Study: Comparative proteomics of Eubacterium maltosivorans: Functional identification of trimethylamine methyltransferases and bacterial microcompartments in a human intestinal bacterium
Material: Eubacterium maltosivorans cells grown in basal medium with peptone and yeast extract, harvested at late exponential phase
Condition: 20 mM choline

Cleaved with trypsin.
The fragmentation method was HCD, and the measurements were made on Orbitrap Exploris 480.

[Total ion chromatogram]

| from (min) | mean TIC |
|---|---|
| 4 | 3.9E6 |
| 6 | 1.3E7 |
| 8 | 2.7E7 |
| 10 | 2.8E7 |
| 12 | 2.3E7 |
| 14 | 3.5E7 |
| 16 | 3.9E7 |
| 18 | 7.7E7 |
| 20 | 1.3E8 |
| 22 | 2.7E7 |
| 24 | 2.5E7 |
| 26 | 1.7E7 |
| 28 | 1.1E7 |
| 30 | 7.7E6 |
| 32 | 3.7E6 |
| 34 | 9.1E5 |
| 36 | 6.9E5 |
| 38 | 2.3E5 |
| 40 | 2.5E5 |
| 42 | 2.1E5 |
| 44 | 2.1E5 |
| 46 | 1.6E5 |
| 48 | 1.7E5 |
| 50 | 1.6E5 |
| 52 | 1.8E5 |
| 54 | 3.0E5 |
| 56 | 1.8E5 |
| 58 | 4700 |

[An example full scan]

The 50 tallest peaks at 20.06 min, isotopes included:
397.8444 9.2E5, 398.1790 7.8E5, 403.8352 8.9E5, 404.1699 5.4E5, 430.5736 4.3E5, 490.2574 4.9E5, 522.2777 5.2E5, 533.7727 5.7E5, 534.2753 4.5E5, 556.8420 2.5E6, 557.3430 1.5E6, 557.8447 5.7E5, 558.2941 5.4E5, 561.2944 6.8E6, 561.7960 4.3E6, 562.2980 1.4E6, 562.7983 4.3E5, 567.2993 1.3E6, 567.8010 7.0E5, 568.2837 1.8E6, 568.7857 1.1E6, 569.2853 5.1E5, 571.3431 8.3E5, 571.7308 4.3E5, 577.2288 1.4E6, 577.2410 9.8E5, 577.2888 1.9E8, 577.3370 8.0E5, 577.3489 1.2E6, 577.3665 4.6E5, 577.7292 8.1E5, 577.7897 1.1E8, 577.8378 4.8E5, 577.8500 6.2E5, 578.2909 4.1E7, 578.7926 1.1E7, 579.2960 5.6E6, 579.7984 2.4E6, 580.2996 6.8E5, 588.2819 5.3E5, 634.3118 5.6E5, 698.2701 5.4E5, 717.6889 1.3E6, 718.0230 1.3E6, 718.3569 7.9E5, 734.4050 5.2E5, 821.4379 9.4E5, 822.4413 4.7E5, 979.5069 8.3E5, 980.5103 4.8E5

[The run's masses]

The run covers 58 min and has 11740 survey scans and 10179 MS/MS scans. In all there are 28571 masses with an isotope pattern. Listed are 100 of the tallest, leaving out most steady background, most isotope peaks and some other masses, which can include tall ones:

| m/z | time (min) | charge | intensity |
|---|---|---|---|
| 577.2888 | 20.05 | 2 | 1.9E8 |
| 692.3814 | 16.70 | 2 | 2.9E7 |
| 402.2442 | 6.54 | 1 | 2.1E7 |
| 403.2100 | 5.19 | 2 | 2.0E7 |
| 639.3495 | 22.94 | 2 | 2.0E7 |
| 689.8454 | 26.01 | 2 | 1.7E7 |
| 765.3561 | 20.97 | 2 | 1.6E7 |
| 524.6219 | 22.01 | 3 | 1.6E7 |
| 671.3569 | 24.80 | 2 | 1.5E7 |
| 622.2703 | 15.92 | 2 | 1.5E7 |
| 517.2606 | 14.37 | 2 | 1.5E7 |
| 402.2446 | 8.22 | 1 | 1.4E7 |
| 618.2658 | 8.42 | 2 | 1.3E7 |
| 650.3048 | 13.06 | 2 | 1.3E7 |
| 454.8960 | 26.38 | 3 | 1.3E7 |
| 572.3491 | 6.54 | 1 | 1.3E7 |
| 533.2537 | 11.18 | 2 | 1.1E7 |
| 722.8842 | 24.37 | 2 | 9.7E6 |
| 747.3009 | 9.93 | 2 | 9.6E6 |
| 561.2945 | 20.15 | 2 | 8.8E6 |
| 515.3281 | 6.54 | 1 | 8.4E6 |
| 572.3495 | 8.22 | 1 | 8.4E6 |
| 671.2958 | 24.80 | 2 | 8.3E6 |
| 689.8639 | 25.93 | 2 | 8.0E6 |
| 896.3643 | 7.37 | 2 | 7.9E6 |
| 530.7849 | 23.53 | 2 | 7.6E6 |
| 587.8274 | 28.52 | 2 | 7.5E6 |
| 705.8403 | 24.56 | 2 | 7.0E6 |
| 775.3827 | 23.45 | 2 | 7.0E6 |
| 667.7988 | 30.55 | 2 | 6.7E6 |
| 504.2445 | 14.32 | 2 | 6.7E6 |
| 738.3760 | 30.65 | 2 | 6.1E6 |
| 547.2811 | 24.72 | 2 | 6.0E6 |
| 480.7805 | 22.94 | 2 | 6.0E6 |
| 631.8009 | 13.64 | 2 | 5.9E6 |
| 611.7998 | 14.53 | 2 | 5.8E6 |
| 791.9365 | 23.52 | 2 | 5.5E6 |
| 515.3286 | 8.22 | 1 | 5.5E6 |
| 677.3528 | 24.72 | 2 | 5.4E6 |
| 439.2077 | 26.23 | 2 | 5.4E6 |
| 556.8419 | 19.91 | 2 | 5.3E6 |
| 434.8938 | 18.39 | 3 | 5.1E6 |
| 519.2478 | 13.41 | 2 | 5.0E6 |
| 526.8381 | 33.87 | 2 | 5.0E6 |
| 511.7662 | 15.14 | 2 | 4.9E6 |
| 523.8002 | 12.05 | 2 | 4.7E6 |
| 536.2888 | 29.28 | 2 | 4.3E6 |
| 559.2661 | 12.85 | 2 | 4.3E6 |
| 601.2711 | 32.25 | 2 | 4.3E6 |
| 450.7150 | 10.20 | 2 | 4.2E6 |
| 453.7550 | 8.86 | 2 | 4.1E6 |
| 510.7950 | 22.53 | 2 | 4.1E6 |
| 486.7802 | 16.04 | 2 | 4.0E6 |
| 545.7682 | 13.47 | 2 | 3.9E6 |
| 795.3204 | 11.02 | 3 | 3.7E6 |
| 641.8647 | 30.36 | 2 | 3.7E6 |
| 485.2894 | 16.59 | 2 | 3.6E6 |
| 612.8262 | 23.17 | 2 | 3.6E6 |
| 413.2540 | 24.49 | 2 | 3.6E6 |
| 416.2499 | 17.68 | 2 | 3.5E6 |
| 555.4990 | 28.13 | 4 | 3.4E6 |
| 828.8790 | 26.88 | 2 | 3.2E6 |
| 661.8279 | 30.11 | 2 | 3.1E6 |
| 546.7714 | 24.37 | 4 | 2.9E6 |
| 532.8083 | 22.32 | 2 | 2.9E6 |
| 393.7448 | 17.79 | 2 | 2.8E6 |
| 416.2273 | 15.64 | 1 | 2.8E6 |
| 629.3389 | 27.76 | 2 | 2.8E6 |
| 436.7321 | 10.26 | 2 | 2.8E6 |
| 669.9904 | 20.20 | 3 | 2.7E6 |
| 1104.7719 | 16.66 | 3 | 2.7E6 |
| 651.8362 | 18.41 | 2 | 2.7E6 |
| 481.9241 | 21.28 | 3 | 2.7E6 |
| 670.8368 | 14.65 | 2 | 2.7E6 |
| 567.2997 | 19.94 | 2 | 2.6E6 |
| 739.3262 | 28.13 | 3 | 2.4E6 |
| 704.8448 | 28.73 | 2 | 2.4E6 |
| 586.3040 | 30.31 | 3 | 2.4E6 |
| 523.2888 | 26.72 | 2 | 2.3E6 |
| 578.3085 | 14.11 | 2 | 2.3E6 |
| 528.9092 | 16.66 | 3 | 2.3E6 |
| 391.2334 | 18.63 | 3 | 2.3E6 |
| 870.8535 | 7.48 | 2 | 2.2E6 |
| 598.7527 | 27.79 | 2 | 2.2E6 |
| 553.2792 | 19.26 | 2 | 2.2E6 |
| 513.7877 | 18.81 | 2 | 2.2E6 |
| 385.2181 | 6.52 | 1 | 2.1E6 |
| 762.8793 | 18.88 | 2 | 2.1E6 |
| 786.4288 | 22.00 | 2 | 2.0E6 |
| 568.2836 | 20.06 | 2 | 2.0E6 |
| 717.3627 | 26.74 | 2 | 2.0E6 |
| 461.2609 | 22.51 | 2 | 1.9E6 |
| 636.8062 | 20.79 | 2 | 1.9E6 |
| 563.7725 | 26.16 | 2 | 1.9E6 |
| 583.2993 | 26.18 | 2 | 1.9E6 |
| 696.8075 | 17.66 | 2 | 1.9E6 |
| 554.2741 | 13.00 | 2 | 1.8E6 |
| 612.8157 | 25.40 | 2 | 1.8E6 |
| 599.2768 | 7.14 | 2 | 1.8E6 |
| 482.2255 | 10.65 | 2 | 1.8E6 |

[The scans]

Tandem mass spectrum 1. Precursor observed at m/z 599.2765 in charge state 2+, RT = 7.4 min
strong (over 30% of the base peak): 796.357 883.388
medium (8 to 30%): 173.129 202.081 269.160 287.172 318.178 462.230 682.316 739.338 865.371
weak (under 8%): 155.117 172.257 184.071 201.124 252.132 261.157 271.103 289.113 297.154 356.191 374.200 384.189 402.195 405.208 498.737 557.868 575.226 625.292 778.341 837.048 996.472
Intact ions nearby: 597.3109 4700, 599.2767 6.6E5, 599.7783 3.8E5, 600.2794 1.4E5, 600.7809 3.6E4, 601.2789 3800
Peak annotations: y3 +GGK at 261.157, y4 +G at 318.178, y5 +S at 405.208, y6 +G at 462.230, y7 +Y at 625.292, y8 +G at 682.316, y9 +G at 739.338, y10 +G at 796.357, y11 +S at 883.388, y12 +I at 996.472, y12^2 at 498.737, b3 +GGS at 202.081, b5 +IS at 402.195, y10-H2O at 778.341, y11-H2O at 865.371, b3-H2O at 184.071, b4-H2O at 297.154, b5-H2O at 384.189, a5 at 374.200, internal-SI-CO at 173.129, internal-SI at 201.124
Candidate: GGSISGGGYGSGGGK
Assignment confidence: 0.99

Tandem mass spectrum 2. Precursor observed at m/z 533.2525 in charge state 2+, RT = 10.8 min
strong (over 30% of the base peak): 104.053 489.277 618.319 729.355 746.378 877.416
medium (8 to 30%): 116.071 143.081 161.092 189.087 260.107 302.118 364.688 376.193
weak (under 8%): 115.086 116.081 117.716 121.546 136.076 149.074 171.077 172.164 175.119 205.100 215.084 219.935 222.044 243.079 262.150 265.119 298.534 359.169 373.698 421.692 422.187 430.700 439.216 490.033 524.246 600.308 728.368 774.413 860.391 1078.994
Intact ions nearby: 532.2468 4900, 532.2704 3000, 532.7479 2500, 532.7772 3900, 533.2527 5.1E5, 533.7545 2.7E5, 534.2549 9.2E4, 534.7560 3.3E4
Peak annotations: y1 +R at 175.119, y2 +S at 262.150, y3 +N at 376.193, y4 +L at 489.277, y5 +E at 618.319, y6 +Q at 746.378, y7 +M at 877.416, y7^2 at 439.216, b2 +ST at 189.087, y3-NH3 at 359.169, y5-H2O at 600.308, y6-H2O at 728.368, y6-NH3 at 729.355, y6-H2O^2 at 364.688, y7-NH3 at 860.391, y7-NH3^2 at 430.700, b2-H2O at 171.077, b3-H2O at 302.118, a2 at 161.092, p-H2O^2 at 524.246, internal-MQ at 260.107, immonium M at 104.053
Candidate: STMQELNSR
Assignment confidence: 0.99

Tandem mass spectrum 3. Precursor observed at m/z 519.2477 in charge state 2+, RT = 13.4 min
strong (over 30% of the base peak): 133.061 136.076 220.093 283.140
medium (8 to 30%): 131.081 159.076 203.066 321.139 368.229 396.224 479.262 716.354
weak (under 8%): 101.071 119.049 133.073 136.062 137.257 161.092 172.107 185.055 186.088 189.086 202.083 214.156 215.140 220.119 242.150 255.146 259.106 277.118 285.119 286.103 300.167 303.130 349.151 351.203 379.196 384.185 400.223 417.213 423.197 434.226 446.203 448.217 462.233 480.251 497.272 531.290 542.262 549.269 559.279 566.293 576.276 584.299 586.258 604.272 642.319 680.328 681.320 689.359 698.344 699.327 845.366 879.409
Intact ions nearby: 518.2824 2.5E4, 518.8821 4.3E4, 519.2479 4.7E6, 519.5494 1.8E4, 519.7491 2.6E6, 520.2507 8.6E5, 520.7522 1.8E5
Peak annotations: y1 +N at 133.061, y2 +S at 220.093, y3 +T at 321.139, y4 +I at 434.226, y7 +PGQ at 716.354, y8 +Y at 879.409, b2 +SA at 159.076, b6 at 604.272, y2-H2O at 202.083, y2-NH3 at 203.066, y3-H2O at 303.130, y7-H2O at 698.344, y7-NH3 at 699.327, b6-H2O at 586.258, a2 at 131.081, a6 at 576.276, internal-TS-CO at 161.092, internal-GQ at 186.088, internal-TS at 189.086, internal-QI-CO at 214.156, internal-IT at 215.140, internal-QI at 242.150, internal-PGQ at 283.140, internal-PGQI at 396.224, internal-YPGQ at 446.203, internal-PGQIT at 497.272, internal-PGQITS at 584.299, immonium Q at 101.071, immonium Y at 136.076
Candidate: SAYPGQITSN
Assignment confidence: 0.99

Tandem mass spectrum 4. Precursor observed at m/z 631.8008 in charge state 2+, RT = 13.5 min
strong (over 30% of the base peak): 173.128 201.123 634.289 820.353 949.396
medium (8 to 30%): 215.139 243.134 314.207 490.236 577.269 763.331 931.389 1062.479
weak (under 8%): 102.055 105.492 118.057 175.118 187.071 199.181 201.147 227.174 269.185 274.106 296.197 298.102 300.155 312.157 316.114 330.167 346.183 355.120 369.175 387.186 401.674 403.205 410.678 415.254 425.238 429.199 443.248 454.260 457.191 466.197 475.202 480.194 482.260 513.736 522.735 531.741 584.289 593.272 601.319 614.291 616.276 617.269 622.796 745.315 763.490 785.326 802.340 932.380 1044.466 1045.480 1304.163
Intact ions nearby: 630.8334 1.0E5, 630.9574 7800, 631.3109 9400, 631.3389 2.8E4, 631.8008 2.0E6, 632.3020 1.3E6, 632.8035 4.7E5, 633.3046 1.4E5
Peak annotations: y1 +R at 175.118, y4 +GGG at 346.183, y5 +G at 403.205, y6 +S at 490.236, y7 +S at 577.269, y8 +G at 634.289, y9 +E at 763.331, y10 +G at 820.353, y10^2 at 410.678, y11 +E at 949.396, y11^2 at 475.202, y12 +L at 1062.479, y12^2 at 531.741, b2 +SL at 201.123, b3 +L at 314.207, b4 +E at 443.248, y8-H2O at 616.276, y9-H2O at 745.315, y10-H2O at 802.340, y10-H2O^2 at 401.674, y11-H2O at 931.389, y11-H2O^2 at 466.197, y12-H2O at 1044.466, y12-H2O^2 at 522.735, b3-H2O at 296.197, b4-H2O at 425.238, b5-H2O at 482.260, a2 at 173.128, a4 at 415.254, p-H2O^2 at 622.796, internal-EG at 187.071, internal-LL-CO at 199.181, internal-LE-CO at 215.139, internal-LL at 227.174, internal-LE at 243.134, internal-EGE-H2O at 298.102, internal-LEG at 300.155, internal-EGE at 316.114, internal-LEGE at 429.199, immonium E at 102.055
Candidate: SLLEGEGSSGGGGR
Assignment confidence: 0.99

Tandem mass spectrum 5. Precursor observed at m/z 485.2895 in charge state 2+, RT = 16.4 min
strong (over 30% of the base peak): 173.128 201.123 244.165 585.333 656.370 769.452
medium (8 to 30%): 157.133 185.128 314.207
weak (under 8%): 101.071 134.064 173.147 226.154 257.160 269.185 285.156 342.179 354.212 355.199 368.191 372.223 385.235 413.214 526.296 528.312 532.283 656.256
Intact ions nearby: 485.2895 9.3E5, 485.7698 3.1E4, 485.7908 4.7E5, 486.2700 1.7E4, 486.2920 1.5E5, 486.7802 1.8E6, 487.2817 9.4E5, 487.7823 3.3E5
Peak annotations: y2 +PK at 244.165, y3 +Q at 372.223, y5 +GV at 528.312, y6 +G at 585.333, y7 +A at 656.370, y8 +I at 769.452, y8^2 at 385.235, b2 +SL at 201.123, b3 +I at 314.207, y2-H2O at 226.154, y3-H2O at 354.212, y3-NH3 at 355.199, a2 at 173.128, internal-IA-CO at 157.133, internal-IA at 185.128, internal-GVQ at 285.156, internal-GGVQ at 342.179, immonium Q at 101.071
Candidate: SLIAGGVQPK
Assignment confidence: 0.99

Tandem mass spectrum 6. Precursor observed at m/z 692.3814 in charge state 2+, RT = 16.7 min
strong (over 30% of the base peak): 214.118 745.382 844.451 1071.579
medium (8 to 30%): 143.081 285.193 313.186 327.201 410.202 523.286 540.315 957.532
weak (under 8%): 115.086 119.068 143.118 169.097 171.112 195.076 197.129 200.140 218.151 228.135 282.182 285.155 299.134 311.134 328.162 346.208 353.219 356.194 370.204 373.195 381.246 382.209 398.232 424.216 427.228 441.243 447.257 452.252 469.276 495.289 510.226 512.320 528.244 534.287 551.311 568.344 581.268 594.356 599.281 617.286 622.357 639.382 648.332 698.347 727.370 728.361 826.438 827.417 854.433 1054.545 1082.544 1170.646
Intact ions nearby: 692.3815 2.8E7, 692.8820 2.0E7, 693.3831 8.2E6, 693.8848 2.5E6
Peak annotations: y2 +AK at 218.151, y4 +GA at 346.208, y5 +T at 447.257, y6 +S at 534.287, y7 +N at 648.332, y8 +P at 745.382, y8^2 at 373.195, y9 +V at 844.451, y10 +I at 957.532, y11 +N at 1071.579, y12 +V at 1170.646, b2 +AA at 143.081, b3 +A at 214.118, b4 +V at 313.186, b5 +N at 427.228, b6 +I at 540.315, b7 +V at 639.382, y2-H2O at 200.140, y8-H2O at 727.370, y8-NH3 at 728.361, y9-H2O at 826.438, y9-NH3 at 827.417, y11-NH3 at 1054.545, b5-NH3 at 410.202, b6-NH3 at 523.286, b7-NH3 at 622.357, a2 at 115.086, a4 at 285.193, a6 at 512.320, internal-AV-CO at 143.118, internal-AV at 171.112, internal-VP at 197.129, internal-NI at 228.135, internal-AVN at 285.155, internal-PNS at 299.134, internal-VNI at 327.201, internal-AAVN at 356.194, internal-PNSTGA at 528.244
Candidate: AAAVNIVPNSTGAAK
Assignment confidence: 0.99

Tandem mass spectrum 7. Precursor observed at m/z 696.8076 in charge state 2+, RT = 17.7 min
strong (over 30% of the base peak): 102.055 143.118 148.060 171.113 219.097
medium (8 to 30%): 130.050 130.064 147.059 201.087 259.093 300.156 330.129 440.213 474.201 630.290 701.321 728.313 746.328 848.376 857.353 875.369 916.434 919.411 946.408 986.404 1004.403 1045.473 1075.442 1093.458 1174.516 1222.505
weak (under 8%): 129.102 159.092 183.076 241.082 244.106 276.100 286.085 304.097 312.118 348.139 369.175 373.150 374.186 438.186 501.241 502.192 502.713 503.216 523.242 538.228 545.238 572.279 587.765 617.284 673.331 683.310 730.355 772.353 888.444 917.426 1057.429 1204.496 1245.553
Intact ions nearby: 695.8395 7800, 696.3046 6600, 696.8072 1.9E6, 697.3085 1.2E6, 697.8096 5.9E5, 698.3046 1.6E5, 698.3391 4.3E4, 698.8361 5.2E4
Peak annotations: y1 +E at 148.060, y2 +A at 219.097, y3 +E at 348.139, y7 at 848.376, y8 +A at 919.411, y9 +C[+71.0371] at 1093.458, y10 +E at 1222.505, b2 +AV at 171.113, b3 +E at 300.156, b4 +C[+71.0371] at 474.201, b5 +A at 545.238, b6 +K at 673.331, b7 +G at 730.355, b8 +W at 916.434, b9 +E at 1045.473, b9^2 at 523.242, b10 +E at 1174.516, b10^2 at 587.765, b11 +A at 1245.553, y1-H2O at 130.050, y2-H2O at 201.087, y3-H2O at 330.129, y9-H2O at 1075.442, y9-H2O^2 at 538.228, y10-H2O at 1204.496, a2 at 143.118, a8 at 888.444, internal-EE-H2O at 241.082, internal-GW at 244.106, internal-EE at 259.093, internal-EC[+71.0371]-CO at 276.100, internal-EC[+71.0371]-H2O at 286.085, internal-EC[+71.0371] at 304.097, internal-GWE at 373.150, internal-C[+71.0371]AK at 374.186, internal-GWEE at 502.192, immonium E at 102.055, immonium W at 159.092
Candidate: AVEC[+71.0371]AKGWEEAE
Assignment confidence: 0.90

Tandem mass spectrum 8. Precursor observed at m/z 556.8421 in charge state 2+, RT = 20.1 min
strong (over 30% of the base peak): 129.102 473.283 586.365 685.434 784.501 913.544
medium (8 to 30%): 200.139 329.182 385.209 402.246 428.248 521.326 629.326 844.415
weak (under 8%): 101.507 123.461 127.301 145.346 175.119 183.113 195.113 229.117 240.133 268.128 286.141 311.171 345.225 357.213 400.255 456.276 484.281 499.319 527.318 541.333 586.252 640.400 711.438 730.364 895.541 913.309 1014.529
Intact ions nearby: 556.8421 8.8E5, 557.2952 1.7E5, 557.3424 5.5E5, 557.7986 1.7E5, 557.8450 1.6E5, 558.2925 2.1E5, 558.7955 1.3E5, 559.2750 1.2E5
Peak annotations: y1 +R at 175.119, y3 +AV at 345.225, y4 +G at 402.246, y5 +A at 473.283, y6 +L at 586.365, y7 +V at 685.434, y8 +V at 784.501, y9 +E at 913.544, y10^2 +K at 521.326, b2 +AK at 200.139, b3 +E at 329.182, b4 +V at 428.248, b5 +V at 527.318, b6 +L at 640.400, b7 +A at 711.438, y9-H2O at 895.541, b2-NH3 at 183.113, b3-H2O at 311.171, a4 at 400.255, a5 at 499.319, internal-EV at 229.117, internal-KEV at 357.213
Candidate: AKEVVLAGAVR
Assignment confidence: 0.99

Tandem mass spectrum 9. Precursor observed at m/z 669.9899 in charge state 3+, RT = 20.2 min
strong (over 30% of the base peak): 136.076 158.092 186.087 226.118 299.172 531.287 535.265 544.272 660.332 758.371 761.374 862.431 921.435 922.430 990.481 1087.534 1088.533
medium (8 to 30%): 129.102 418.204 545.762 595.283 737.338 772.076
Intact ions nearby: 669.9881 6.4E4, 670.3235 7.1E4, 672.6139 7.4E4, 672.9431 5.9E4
Peak annotations: y3 +ENR at 418.204, y4 +L at 531.287, y5 +E at 660.332, y6 +T at 761.374, y7 +T at 862.431, y8 +Q at 990.481, y9 +P at 1087.534, y9^2 at 544.272, b2 +NA at 186.087, b3 +I at 299.172, b7 at 758.371, b8 +Y at 921.435, y9-H2O^2 at 535.265, a2 at 158.092, internal-PQ at 226.118, immonium Y at 136.076, b8 13C at 922.430, y9 13C at 1088.533
Candidate: NAIDKSEYPQTTELENR
Assignment confidence: 0.99

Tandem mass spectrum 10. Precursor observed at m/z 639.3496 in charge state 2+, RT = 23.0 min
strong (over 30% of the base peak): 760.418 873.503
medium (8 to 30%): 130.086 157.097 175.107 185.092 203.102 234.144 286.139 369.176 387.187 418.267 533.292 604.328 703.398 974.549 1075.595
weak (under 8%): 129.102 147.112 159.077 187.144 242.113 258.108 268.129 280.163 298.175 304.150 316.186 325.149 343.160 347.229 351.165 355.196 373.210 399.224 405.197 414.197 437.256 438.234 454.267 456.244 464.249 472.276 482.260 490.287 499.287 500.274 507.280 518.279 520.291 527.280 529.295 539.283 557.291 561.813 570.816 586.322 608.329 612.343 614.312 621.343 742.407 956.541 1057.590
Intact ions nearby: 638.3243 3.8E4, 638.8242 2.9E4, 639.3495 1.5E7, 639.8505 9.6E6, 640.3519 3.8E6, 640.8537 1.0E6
Peak annotations: y1 +K at 147.112, y2 +S at 234.144, y3 +L at 347.229, y4 +A at 418.267, y5 +D at 533.292, y6 +A at 604.328, y7 +V at 703.398, y8 +G at 760.418, y9 +I at 873.503, y9^2 at 437.256, y10 +T at 974.549, y11 +T at 1075.595, b2 +TT at 203.102, b3 +T at 304.150, b4 +T at 405.197, b5 +I at 518.279, y1-H2O at 129.102, y1-NH3 at 130.086, y6-H2O at 586.322, y8-H2O at 742.407, y10-H2O at 956.541, y11-H2O at 1057.590, y11-H2O^2 at 529.295, b2-H2O at 185.092, b3-H2O at 286.139, b4-H2O at 387.187, b5-H2O at 500.274, b6-H2O at 557.291, a2 at 175.107, a5 at 490.287, internal-GV at 157.097, internal-ADA at 258.108, internal-TTI-H2O at 298.175, internal-TTI at 316.186, internal-GVAD at 343.160, internal-TTIG at 373.210
Candidate: TTTTIGVADALSK
Assignment confidence: 0.99

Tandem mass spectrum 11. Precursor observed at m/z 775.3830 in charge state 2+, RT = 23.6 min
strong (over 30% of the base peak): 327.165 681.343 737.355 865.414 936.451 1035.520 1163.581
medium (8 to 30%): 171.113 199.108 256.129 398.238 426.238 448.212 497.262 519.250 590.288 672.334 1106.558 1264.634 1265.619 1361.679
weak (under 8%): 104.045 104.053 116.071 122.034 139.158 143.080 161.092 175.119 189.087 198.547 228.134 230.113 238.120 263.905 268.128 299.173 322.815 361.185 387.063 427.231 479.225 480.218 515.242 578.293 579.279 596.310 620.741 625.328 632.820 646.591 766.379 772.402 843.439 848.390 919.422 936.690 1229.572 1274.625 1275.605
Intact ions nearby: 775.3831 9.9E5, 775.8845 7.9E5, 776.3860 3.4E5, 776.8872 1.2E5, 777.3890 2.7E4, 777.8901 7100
Peak annotations: y1 +R at 175.119, y3 +GE at 361.185, y4 +S at 448.212, y5 +A at 519.250, y6 +A at 590.288, y7 +F at 737.355, y8 +Q at 865.414, y9 +A at 936.451, y10 +V at 1035.520, y11 +A at 1106.558, y12 +G at 1163.581, y13 +T at 1264.634, y13^2 at 632.820, y14 +P at 1361.679, y14^2 at 681.343, b2 +ST at 189.087, b6 at 515.242, y8-NH3 at 848.390, y9-NH3 at 919.422, y14-H2O^2 at 672.334, b3-H2O at 268.128, b14-NH3 at 1229.572, a2 at 161.092, p-H2O^2 at 766.379, internal-AA at 143.080, internal-AV at 171.113, internal-TP at 199.108, internal-GAV at 228.134, internal-TGA at 230.113, internal-PTG-H2O at 238.120, internal-PTG at 256.129, internal-VAQ at 299.173, internal-PTGA at 327.165
Candidate: STPTGAVAQFAASGER
Assignment confidence: 0.99

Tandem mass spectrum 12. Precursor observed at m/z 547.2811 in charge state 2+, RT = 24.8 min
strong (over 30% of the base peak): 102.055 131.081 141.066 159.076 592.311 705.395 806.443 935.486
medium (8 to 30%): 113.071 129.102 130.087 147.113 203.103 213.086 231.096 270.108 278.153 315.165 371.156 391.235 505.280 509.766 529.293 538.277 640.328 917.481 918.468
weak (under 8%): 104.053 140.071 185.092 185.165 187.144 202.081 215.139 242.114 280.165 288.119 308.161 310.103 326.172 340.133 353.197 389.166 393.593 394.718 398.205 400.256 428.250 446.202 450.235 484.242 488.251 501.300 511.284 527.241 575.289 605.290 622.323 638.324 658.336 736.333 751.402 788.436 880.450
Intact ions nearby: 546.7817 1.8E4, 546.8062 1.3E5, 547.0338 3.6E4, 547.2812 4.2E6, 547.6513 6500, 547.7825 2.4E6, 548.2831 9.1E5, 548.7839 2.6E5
Peak annotations: y1 +K at 147.113, y2 +M at 278.153, y3 +L at 391.235, y4 +N at 505.280, y5 +S at 592.311, y6 +L at 705.395, y7 +T at 806.443, y8 +E at 935.486, b2 +GT at 159.076, b3 +E at 288.119, b4 +T at 389.166, y1-H2O at 129.102, y1-NH3 at 130.087, y4-NH3 at 488.251, y5-NH3 at 575.289, y7-H2O at 788.436, y7-H2O^2 at 394.718, y8-H2O at 917.481, y8-NH3 at 918.468, y9-H2O^2 at 509.766, b2-H2O at 141.066, b3-H2O at 270.108, b4-H2O at 371.156, b5-H2O at 484.242, a2 at 131.081, p-H2O^2 at 538.277, internal-TL-CO at 187.144, internal-SN at 202.081, internal-TE-CO at 203.103, internal-TE-H2O at 213.086, internal-TL at 215.139, internal-TE at 231.096, internal-LSN at 315.165, internal-LSNL at 428.250, immonium E at 102.055, immonium M at 104.053
Candidate: GTETLSNLMK
Assignment confidence: 0.99

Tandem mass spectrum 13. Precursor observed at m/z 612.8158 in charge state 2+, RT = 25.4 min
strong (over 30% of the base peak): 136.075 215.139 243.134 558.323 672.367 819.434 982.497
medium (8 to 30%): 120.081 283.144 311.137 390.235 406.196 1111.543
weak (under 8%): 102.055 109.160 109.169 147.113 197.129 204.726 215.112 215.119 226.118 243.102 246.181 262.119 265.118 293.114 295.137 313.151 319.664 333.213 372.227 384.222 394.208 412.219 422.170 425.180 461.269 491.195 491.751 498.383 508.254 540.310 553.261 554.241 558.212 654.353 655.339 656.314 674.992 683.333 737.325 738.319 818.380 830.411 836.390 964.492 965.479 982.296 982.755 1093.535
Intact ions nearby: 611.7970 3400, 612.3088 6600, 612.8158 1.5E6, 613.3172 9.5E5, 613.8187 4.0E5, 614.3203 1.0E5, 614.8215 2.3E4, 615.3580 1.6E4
Peak annotations: y1 +K at 147.113, y2 +V at 246.181, y3 +S at 333.213, y4 +G at 390.235, y5 +A at 461.269, y6 +P at 558.323, y7 +N at 672.367, y8 +F at 819.434, y9 +Y at 982.497, y9^2 at 491.751, y10 +E at 1111.543, b2 +LE at 243.134, b3 +Y at 406.196, b4 +F at 553.261, y4-H2O at 372.227, y6-H2O at 540.310, y7-H2O at 654.353, y7-NH3 at 655.339, y9-H2O at 964.492, y9-NH3 at 965.479, y10-H2O at 1093.535, a2 at 215.139, internal-PAG at 226.118, internal-FN at 262.119, internal-EY-CO at 265.118, internal-YF-CO at 283.144, internal-EY at 293.114, internal-YF at 311.137, internal-PAGS at 313.151, internal-PAGSV at 412.219, internal-YFN at 425.180, immonium E at 102.055, immonium F at 120.081, immonium Y at 136.075
Candidate: LEYFNPAGSVK
Assignment confidence: 0.99

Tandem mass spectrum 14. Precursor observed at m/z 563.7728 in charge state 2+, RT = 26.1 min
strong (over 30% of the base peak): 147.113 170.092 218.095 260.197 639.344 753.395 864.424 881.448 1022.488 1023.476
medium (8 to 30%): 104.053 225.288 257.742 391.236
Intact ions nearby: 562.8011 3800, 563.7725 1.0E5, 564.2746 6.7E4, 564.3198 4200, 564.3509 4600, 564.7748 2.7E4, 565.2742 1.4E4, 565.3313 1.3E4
Peak annotations: y1 +K at 147.113, y2 +L at 260.197, y3 +M at 391.236, y5 +FT at 639.344, y6 +N at 753.395, y7 +Q at 881.448, y7-NH3 at 864.424, a2 at 218.095, immonium M at 104.053
Candidate: NMQNFTMLK
Assignment confidence: 0.99

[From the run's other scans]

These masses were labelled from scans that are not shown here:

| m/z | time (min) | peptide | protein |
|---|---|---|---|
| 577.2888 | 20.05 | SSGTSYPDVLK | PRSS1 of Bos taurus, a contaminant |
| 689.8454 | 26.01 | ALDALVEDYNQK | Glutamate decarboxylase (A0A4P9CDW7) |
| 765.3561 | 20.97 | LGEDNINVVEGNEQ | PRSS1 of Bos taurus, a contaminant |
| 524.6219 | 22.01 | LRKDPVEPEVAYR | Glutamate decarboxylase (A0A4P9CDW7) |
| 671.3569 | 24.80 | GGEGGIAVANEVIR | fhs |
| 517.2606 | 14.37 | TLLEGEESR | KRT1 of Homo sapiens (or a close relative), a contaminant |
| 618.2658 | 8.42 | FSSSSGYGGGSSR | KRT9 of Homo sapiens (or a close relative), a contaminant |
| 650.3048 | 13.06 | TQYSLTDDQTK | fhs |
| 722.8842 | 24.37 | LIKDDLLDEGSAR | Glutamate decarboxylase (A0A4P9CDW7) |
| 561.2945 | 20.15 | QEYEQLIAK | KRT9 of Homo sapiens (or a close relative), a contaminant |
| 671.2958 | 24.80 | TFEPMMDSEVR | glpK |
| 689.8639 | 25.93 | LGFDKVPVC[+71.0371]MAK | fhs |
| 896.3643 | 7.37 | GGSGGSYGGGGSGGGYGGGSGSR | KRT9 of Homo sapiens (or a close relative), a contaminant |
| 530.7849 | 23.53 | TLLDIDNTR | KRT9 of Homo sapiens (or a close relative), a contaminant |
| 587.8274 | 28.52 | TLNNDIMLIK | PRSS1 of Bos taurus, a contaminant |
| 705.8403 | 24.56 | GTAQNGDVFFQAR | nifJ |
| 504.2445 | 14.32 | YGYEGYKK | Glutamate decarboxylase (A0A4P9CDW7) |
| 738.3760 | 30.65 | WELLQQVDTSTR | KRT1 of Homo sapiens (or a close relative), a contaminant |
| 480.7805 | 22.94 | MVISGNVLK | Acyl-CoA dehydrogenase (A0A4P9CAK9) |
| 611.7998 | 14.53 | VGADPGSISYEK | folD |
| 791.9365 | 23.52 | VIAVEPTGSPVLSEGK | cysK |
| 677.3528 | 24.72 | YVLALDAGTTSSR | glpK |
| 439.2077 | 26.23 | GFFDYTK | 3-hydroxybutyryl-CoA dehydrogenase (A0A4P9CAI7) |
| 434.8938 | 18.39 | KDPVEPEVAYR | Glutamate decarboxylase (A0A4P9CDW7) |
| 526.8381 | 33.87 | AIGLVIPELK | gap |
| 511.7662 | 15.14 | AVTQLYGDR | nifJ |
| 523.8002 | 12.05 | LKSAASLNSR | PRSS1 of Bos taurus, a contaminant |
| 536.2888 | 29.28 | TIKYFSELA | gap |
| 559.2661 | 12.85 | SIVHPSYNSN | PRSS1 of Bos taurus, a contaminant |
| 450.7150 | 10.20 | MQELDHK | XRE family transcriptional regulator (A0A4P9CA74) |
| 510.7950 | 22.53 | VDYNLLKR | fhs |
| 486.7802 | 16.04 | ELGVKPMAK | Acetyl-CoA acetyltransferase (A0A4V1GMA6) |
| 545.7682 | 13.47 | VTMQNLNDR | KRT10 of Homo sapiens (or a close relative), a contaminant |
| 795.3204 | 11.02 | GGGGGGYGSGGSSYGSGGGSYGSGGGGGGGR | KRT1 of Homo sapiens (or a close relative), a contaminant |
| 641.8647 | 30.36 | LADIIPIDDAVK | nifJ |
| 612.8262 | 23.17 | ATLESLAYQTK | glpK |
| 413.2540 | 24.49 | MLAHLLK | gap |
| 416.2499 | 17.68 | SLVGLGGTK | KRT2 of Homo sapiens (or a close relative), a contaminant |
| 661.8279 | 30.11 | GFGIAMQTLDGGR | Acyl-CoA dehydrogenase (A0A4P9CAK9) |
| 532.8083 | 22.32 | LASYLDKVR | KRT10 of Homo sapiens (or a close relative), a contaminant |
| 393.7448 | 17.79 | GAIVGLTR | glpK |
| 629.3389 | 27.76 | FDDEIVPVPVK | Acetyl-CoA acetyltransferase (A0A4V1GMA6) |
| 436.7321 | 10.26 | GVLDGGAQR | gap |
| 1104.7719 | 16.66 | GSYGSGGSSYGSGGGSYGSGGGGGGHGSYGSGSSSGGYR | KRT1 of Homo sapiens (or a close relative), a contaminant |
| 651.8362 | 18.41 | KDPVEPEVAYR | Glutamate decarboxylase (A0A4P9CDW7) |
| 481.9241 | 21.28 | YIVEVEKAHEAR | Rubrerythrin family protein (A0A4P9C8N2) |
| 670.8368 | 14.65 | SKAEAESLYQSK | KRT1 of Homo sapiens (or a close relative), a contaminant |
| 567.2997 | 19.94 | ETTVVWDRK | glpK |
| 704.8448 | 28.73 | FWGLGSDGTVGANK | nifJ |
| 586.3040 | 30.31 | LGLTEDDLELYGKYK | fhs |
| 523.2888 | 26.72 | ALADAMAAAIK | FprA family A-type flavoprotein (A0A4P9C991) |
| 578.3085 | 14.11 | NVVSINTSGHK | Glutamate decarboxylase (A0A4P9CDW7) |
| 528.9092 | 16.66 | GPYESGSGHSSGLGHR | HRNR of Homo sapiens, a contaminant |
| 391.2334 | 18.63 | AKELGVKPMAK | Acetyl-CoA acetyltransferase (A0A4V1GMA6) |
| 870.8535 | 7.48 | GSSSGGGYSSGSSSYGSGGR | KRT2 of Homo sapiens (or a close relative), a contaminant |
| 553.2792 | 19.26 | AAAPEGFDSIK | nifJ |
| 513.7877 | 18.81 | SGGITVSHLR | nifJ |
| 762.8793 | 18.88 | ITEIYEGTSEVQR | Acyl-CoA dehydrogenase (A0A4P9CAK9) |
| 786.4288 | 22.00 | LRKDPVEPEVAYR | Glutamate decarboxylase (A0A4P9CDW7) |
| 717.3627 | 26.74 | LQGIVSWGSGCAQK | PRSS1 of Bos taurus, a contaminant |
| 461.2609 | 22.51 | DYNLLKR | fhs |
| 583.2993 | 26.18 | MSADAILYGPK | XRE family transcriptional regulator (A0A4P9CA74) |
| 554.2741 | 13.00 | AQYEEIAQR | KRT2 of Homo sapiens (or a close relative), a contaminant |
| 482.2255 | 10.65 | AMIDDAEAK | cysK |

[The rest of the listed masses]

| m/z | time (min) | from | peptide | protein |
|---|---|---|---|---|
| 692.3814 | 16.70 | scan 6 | AAAVNIVPNSTGAAK | gap |
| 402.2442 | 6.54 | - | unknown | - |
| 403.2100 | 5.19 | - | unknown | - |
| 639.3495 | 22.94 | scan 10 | TTTTIGVADALSK | fhs |
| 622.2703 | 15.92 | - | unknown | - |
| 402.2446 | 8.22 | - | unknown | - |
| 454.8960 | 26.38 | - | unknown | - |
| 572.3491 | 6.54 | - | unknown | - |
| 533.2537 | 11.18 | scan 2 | STMQELNSR | KRT9 of Homo sapiens (or a close relative), a contaminant |
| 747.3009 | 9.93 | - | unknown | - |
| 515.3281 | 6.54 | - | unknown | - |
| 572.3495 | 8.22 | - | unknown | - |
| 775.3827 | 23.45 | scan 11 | STPTGAVAQFAASGER | nifJ |
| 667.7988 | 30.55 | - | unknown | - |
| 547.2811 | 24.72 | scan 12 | GTETLSNLMK | Rubrerythrin family protein (A0A4P9CB56) |
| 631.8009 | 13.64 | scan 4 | SLLEGEGSSGGGGR | KRT10 of Homo sapiens (or a close relative), a contaminant |
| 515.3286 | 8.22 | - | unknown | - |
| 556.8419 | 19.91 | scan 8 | AKEVVLAGAVR | Acetyl-CoA acetyltransferase (A0A4V1GMA6) |
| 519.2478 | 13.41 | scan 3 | SAYPGQITSN | PRSS1 of Bos taurus, a contaminant |
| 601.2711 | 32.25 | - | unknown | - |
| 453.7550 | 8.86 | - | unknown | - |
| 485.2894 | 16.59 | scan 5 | SLIAGGVQPK | folD |
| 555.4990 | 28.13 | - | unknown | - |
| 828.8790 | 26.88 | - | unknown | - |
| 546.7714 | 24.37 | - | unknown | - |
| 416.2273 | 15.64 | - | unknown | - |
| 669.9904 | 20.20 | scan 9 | NAIDKSEYPQTTELENR | Glutamate decarboxylase (A0A4P9CDW7) |
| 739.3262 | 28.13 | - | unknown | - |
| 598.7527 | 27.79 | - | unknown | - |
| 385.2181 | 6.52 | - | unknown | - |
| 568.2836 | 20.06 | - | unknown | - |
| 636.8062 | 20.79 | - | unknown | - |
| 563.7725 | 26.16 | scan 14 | NMQNFTMLK | aroF |
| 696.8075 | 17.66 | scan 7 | AVEC[+71.0371]AKGWEEAE | glpK |
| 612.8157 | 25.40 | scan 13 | LEYFNPAGSVK | cysK |
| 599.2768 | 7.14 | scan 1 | GGSISGGGYGSGGGK | KRT2 of Homo sapiens (or a close relative), a contaminant |

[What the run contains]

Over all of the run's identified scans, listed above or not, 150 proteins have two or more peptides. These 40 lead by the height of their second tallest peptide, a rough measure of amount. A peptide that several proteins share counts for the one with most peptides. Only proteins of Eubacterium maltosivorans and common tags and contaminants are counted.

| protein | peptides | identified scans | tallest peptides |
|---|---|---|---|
| Serine protease 1 (PRSS1, P00760, Bos taurus), a common contaminant | 20 | 72 | 1.9E8 1.6E7 7.5E6 |
| Glutamate decarboxylase (CPZ25_017700, A0A4P9CDW7) | 18 | 49 | 1.7E7 1.6E7 9.7E6 |
| Formate--tetrahydrofolate ligase (fhs, A0A4P9C900) | 19 | 30 | 2.0E7 1.5E7 1.3E7 |
| Keratin, type I cytoskeletal 9 (KRT9, P35527, Homo sapiens), a common contaminant | 17 | 54 | 2.8E7 1.3E7 1.1E7 |
| Pyruvate:ferredoxin oxidoreductase (nifJ, A0A4P9C5U9) | 26 | 35 | 7.0E6 7.0E6 4.9E6 |
| Keratin, type II cytoskeletal 1 (KRT1, P04264, Homo sapiens), a common contaminant | 31 | 77 | 1.5E7 6.1E6 5.1E6 |
| Keratin, type I cytoskeletal 10 (KRT10, P13645, Homo sapiens), a common contaminant | 28 | 43 | 6.8E6 5.9E6 5.3E6 |
| Glycerol kinase (glpK, A0A4P9C9B7) | 10 | 20 | 8.3E6 5.4E6 3.6E6 |
| Glyceraldehyde-3-phosphate dehydrogenase (gap, A0A4P9CD46) | 9 | 20 | 2.9E7 5.0E6 4.3E6 |
| Acetyl-CoA acetyltransferase (CPZ25_015195, A0A4V1GMA6) | 10 | 19 | 5.3E6 4.0E6 2.8E6 |
| Bifunctional protein FolD (folD, A0A4P9CB19) | 5 | 9 | 5.8E6 3.6E6 1.0E6 |
| Keratin, type II cytoskeletal 2 epidermal (KRT2, P35908, Homo sapiens), a common contaminant | 17 | 33 | 6.0E6 3.5E6 2.2E6 |
| Acyl-CoA dehydrogenase (CPZ25_015210, A0A4P9CAK9) | 7 | 12 | 6.0E6 3.1E6 2.1E6 |
| Keratin, type II cytoskeletal 5 (KRT5, P13647, Homo sapiens), a common contaminant | 8 | 11 | 2.8E6 1.9E6 1.3E6 |
| XRE family transcriptional regulator (CPZ25_014255, A0A4P9CA74) | 3 | 8 | 4.2E6 1.9E6 2.0E5 |
| Cysteine synthase (cysK, A0A4P9CC48) | 10 | 15 | 5.5E6 1.8E6 1.8E6 |
| Rubrerythrin family protein (CPZ25_016520, A0A4P9CB56) | 4 | 5 | 6.0E6 1.6E6 9.1E5 |
| HU family DNA-binding protein (CPZ25_009200, A0A4P9C9X5) | 6 | 17 | 1.8E6 1.4E6 1.1E6 |
| Glu/Leu/Phe/Val dehydrogenase (CPZ25_019405, A0A4P9CF56) | 6 | 12 | 1.5E6 1.4E6 9.9E5 |
| Small ribosomal subunit protein uS13 (rpsM, A0A4P9C8H4) | 5 | 8 | 1.7E6 1.3E6 9.4E5 |
| Chaperonin GroEL (groL, A0A4P9CBZ7) | 11 | 15 | 1.4E6 1.2E6 8.5E5 |
| Fructose-1,6-bisphosphate aldolase, class II (fba, A0A4P9CD99) | 9 | 16 | 1.2E6 1.1E6 6.3E5 |
| CsbD family protein (CPZ25_002860, A0A4P9C4G3) | 10 | 16 | 1.1E6 1.0E6 9.1E5 |
| Rubrerythrin family protein (CPZ25_011190, A0A4P9C8N2) | 7 | 14 | 2.7E6 9.6E5 2.7E5 |
| Phosphoserine aminotransferase (serC, A0A4P9CB50) | 7 | 13 | 1.1E6 9.4E5 7.1E5 |
| GGGtGRT protein (CPZ25_016665, A0A4V1GMD3) | 5 | 8 | 1.6E6 9.4E5 5.2E5 |
| Hornerin (HRNR, Q86YZ3, Homo sapiens), a common contaminant | 18 | 42 | 2.3E6 8.0E5 6.5E5 |
| Large ribosomal subunit protein bL20 (rplT, A0A4P9C512) | 4 | 6 | 9.5E5 7.4E5 6.1E5 |
| Small ribosomal subunit protein uS7 (rpsG, A0A4P9C8U5) | 3 | 3 | 7.3E5 7.1E5 6.6E4 |
| Small ribosomal subunit protein uS19 (rpsS, A0A4P9CAB9) | 3 | 5 | 1.1E6 6.6E5 1.0E5 |
| FprA family A-type flavoprotein (CPZ25_007960, A0A4P9C991) | 4 | 7 | 2.3E6 6.5E5 5.0E5 |
| Dihydrolipoyl dehydrogenase (lpdA, A0A4P9CBA1) | 2 | 2 | 1.5E6 6.4E5 |
| short-chain-enoyl-CoA hydratase (CPZ25_015200, A0A4P9CAJ7) | 7 | 11 | 9.8E5 6.2E5 5.6E5 |
| Small ribosomal subunit protein uS4 (rpsD, A0A4P9CAH6) | 5 | 5 | 1.3E6 5.6E5 3.7E5 |
| Butyryl-CoA:acetate CoA-transferase (CPZ25_020360, A0A4P9CD14) | 2 | 3 | 1.7E6 5.6E5 |
| Chaperone protein DnaK (dnaK, A0A4P9CEY8) | 10 | 14 | 1.2E6 5.5E5 3.7E5 |
| Ketol-acid reductoisomerase (NADP(+)) (ilvC, A0A4P9C686) | 4 | 7 | 8.2E5 5.3E5 2.7E5 |
| Pyruvate, phosphate dikinase (CPZ25_001755, A0A4V1GLK3) | 9 | 14 | 6.5E5 5.1E5 5.0E5 |
| Trimethylamine methyltransferase (CPZ25_013865, A0A4P9C9U6) | 7 | 8 | 5.9E5 5.1E5 4.1E5 |
| Large ribosomal subunit protein uL15 (rplO, A0A4P9C8A2) | 2 | 3 | 9.4E5 5.1E5 |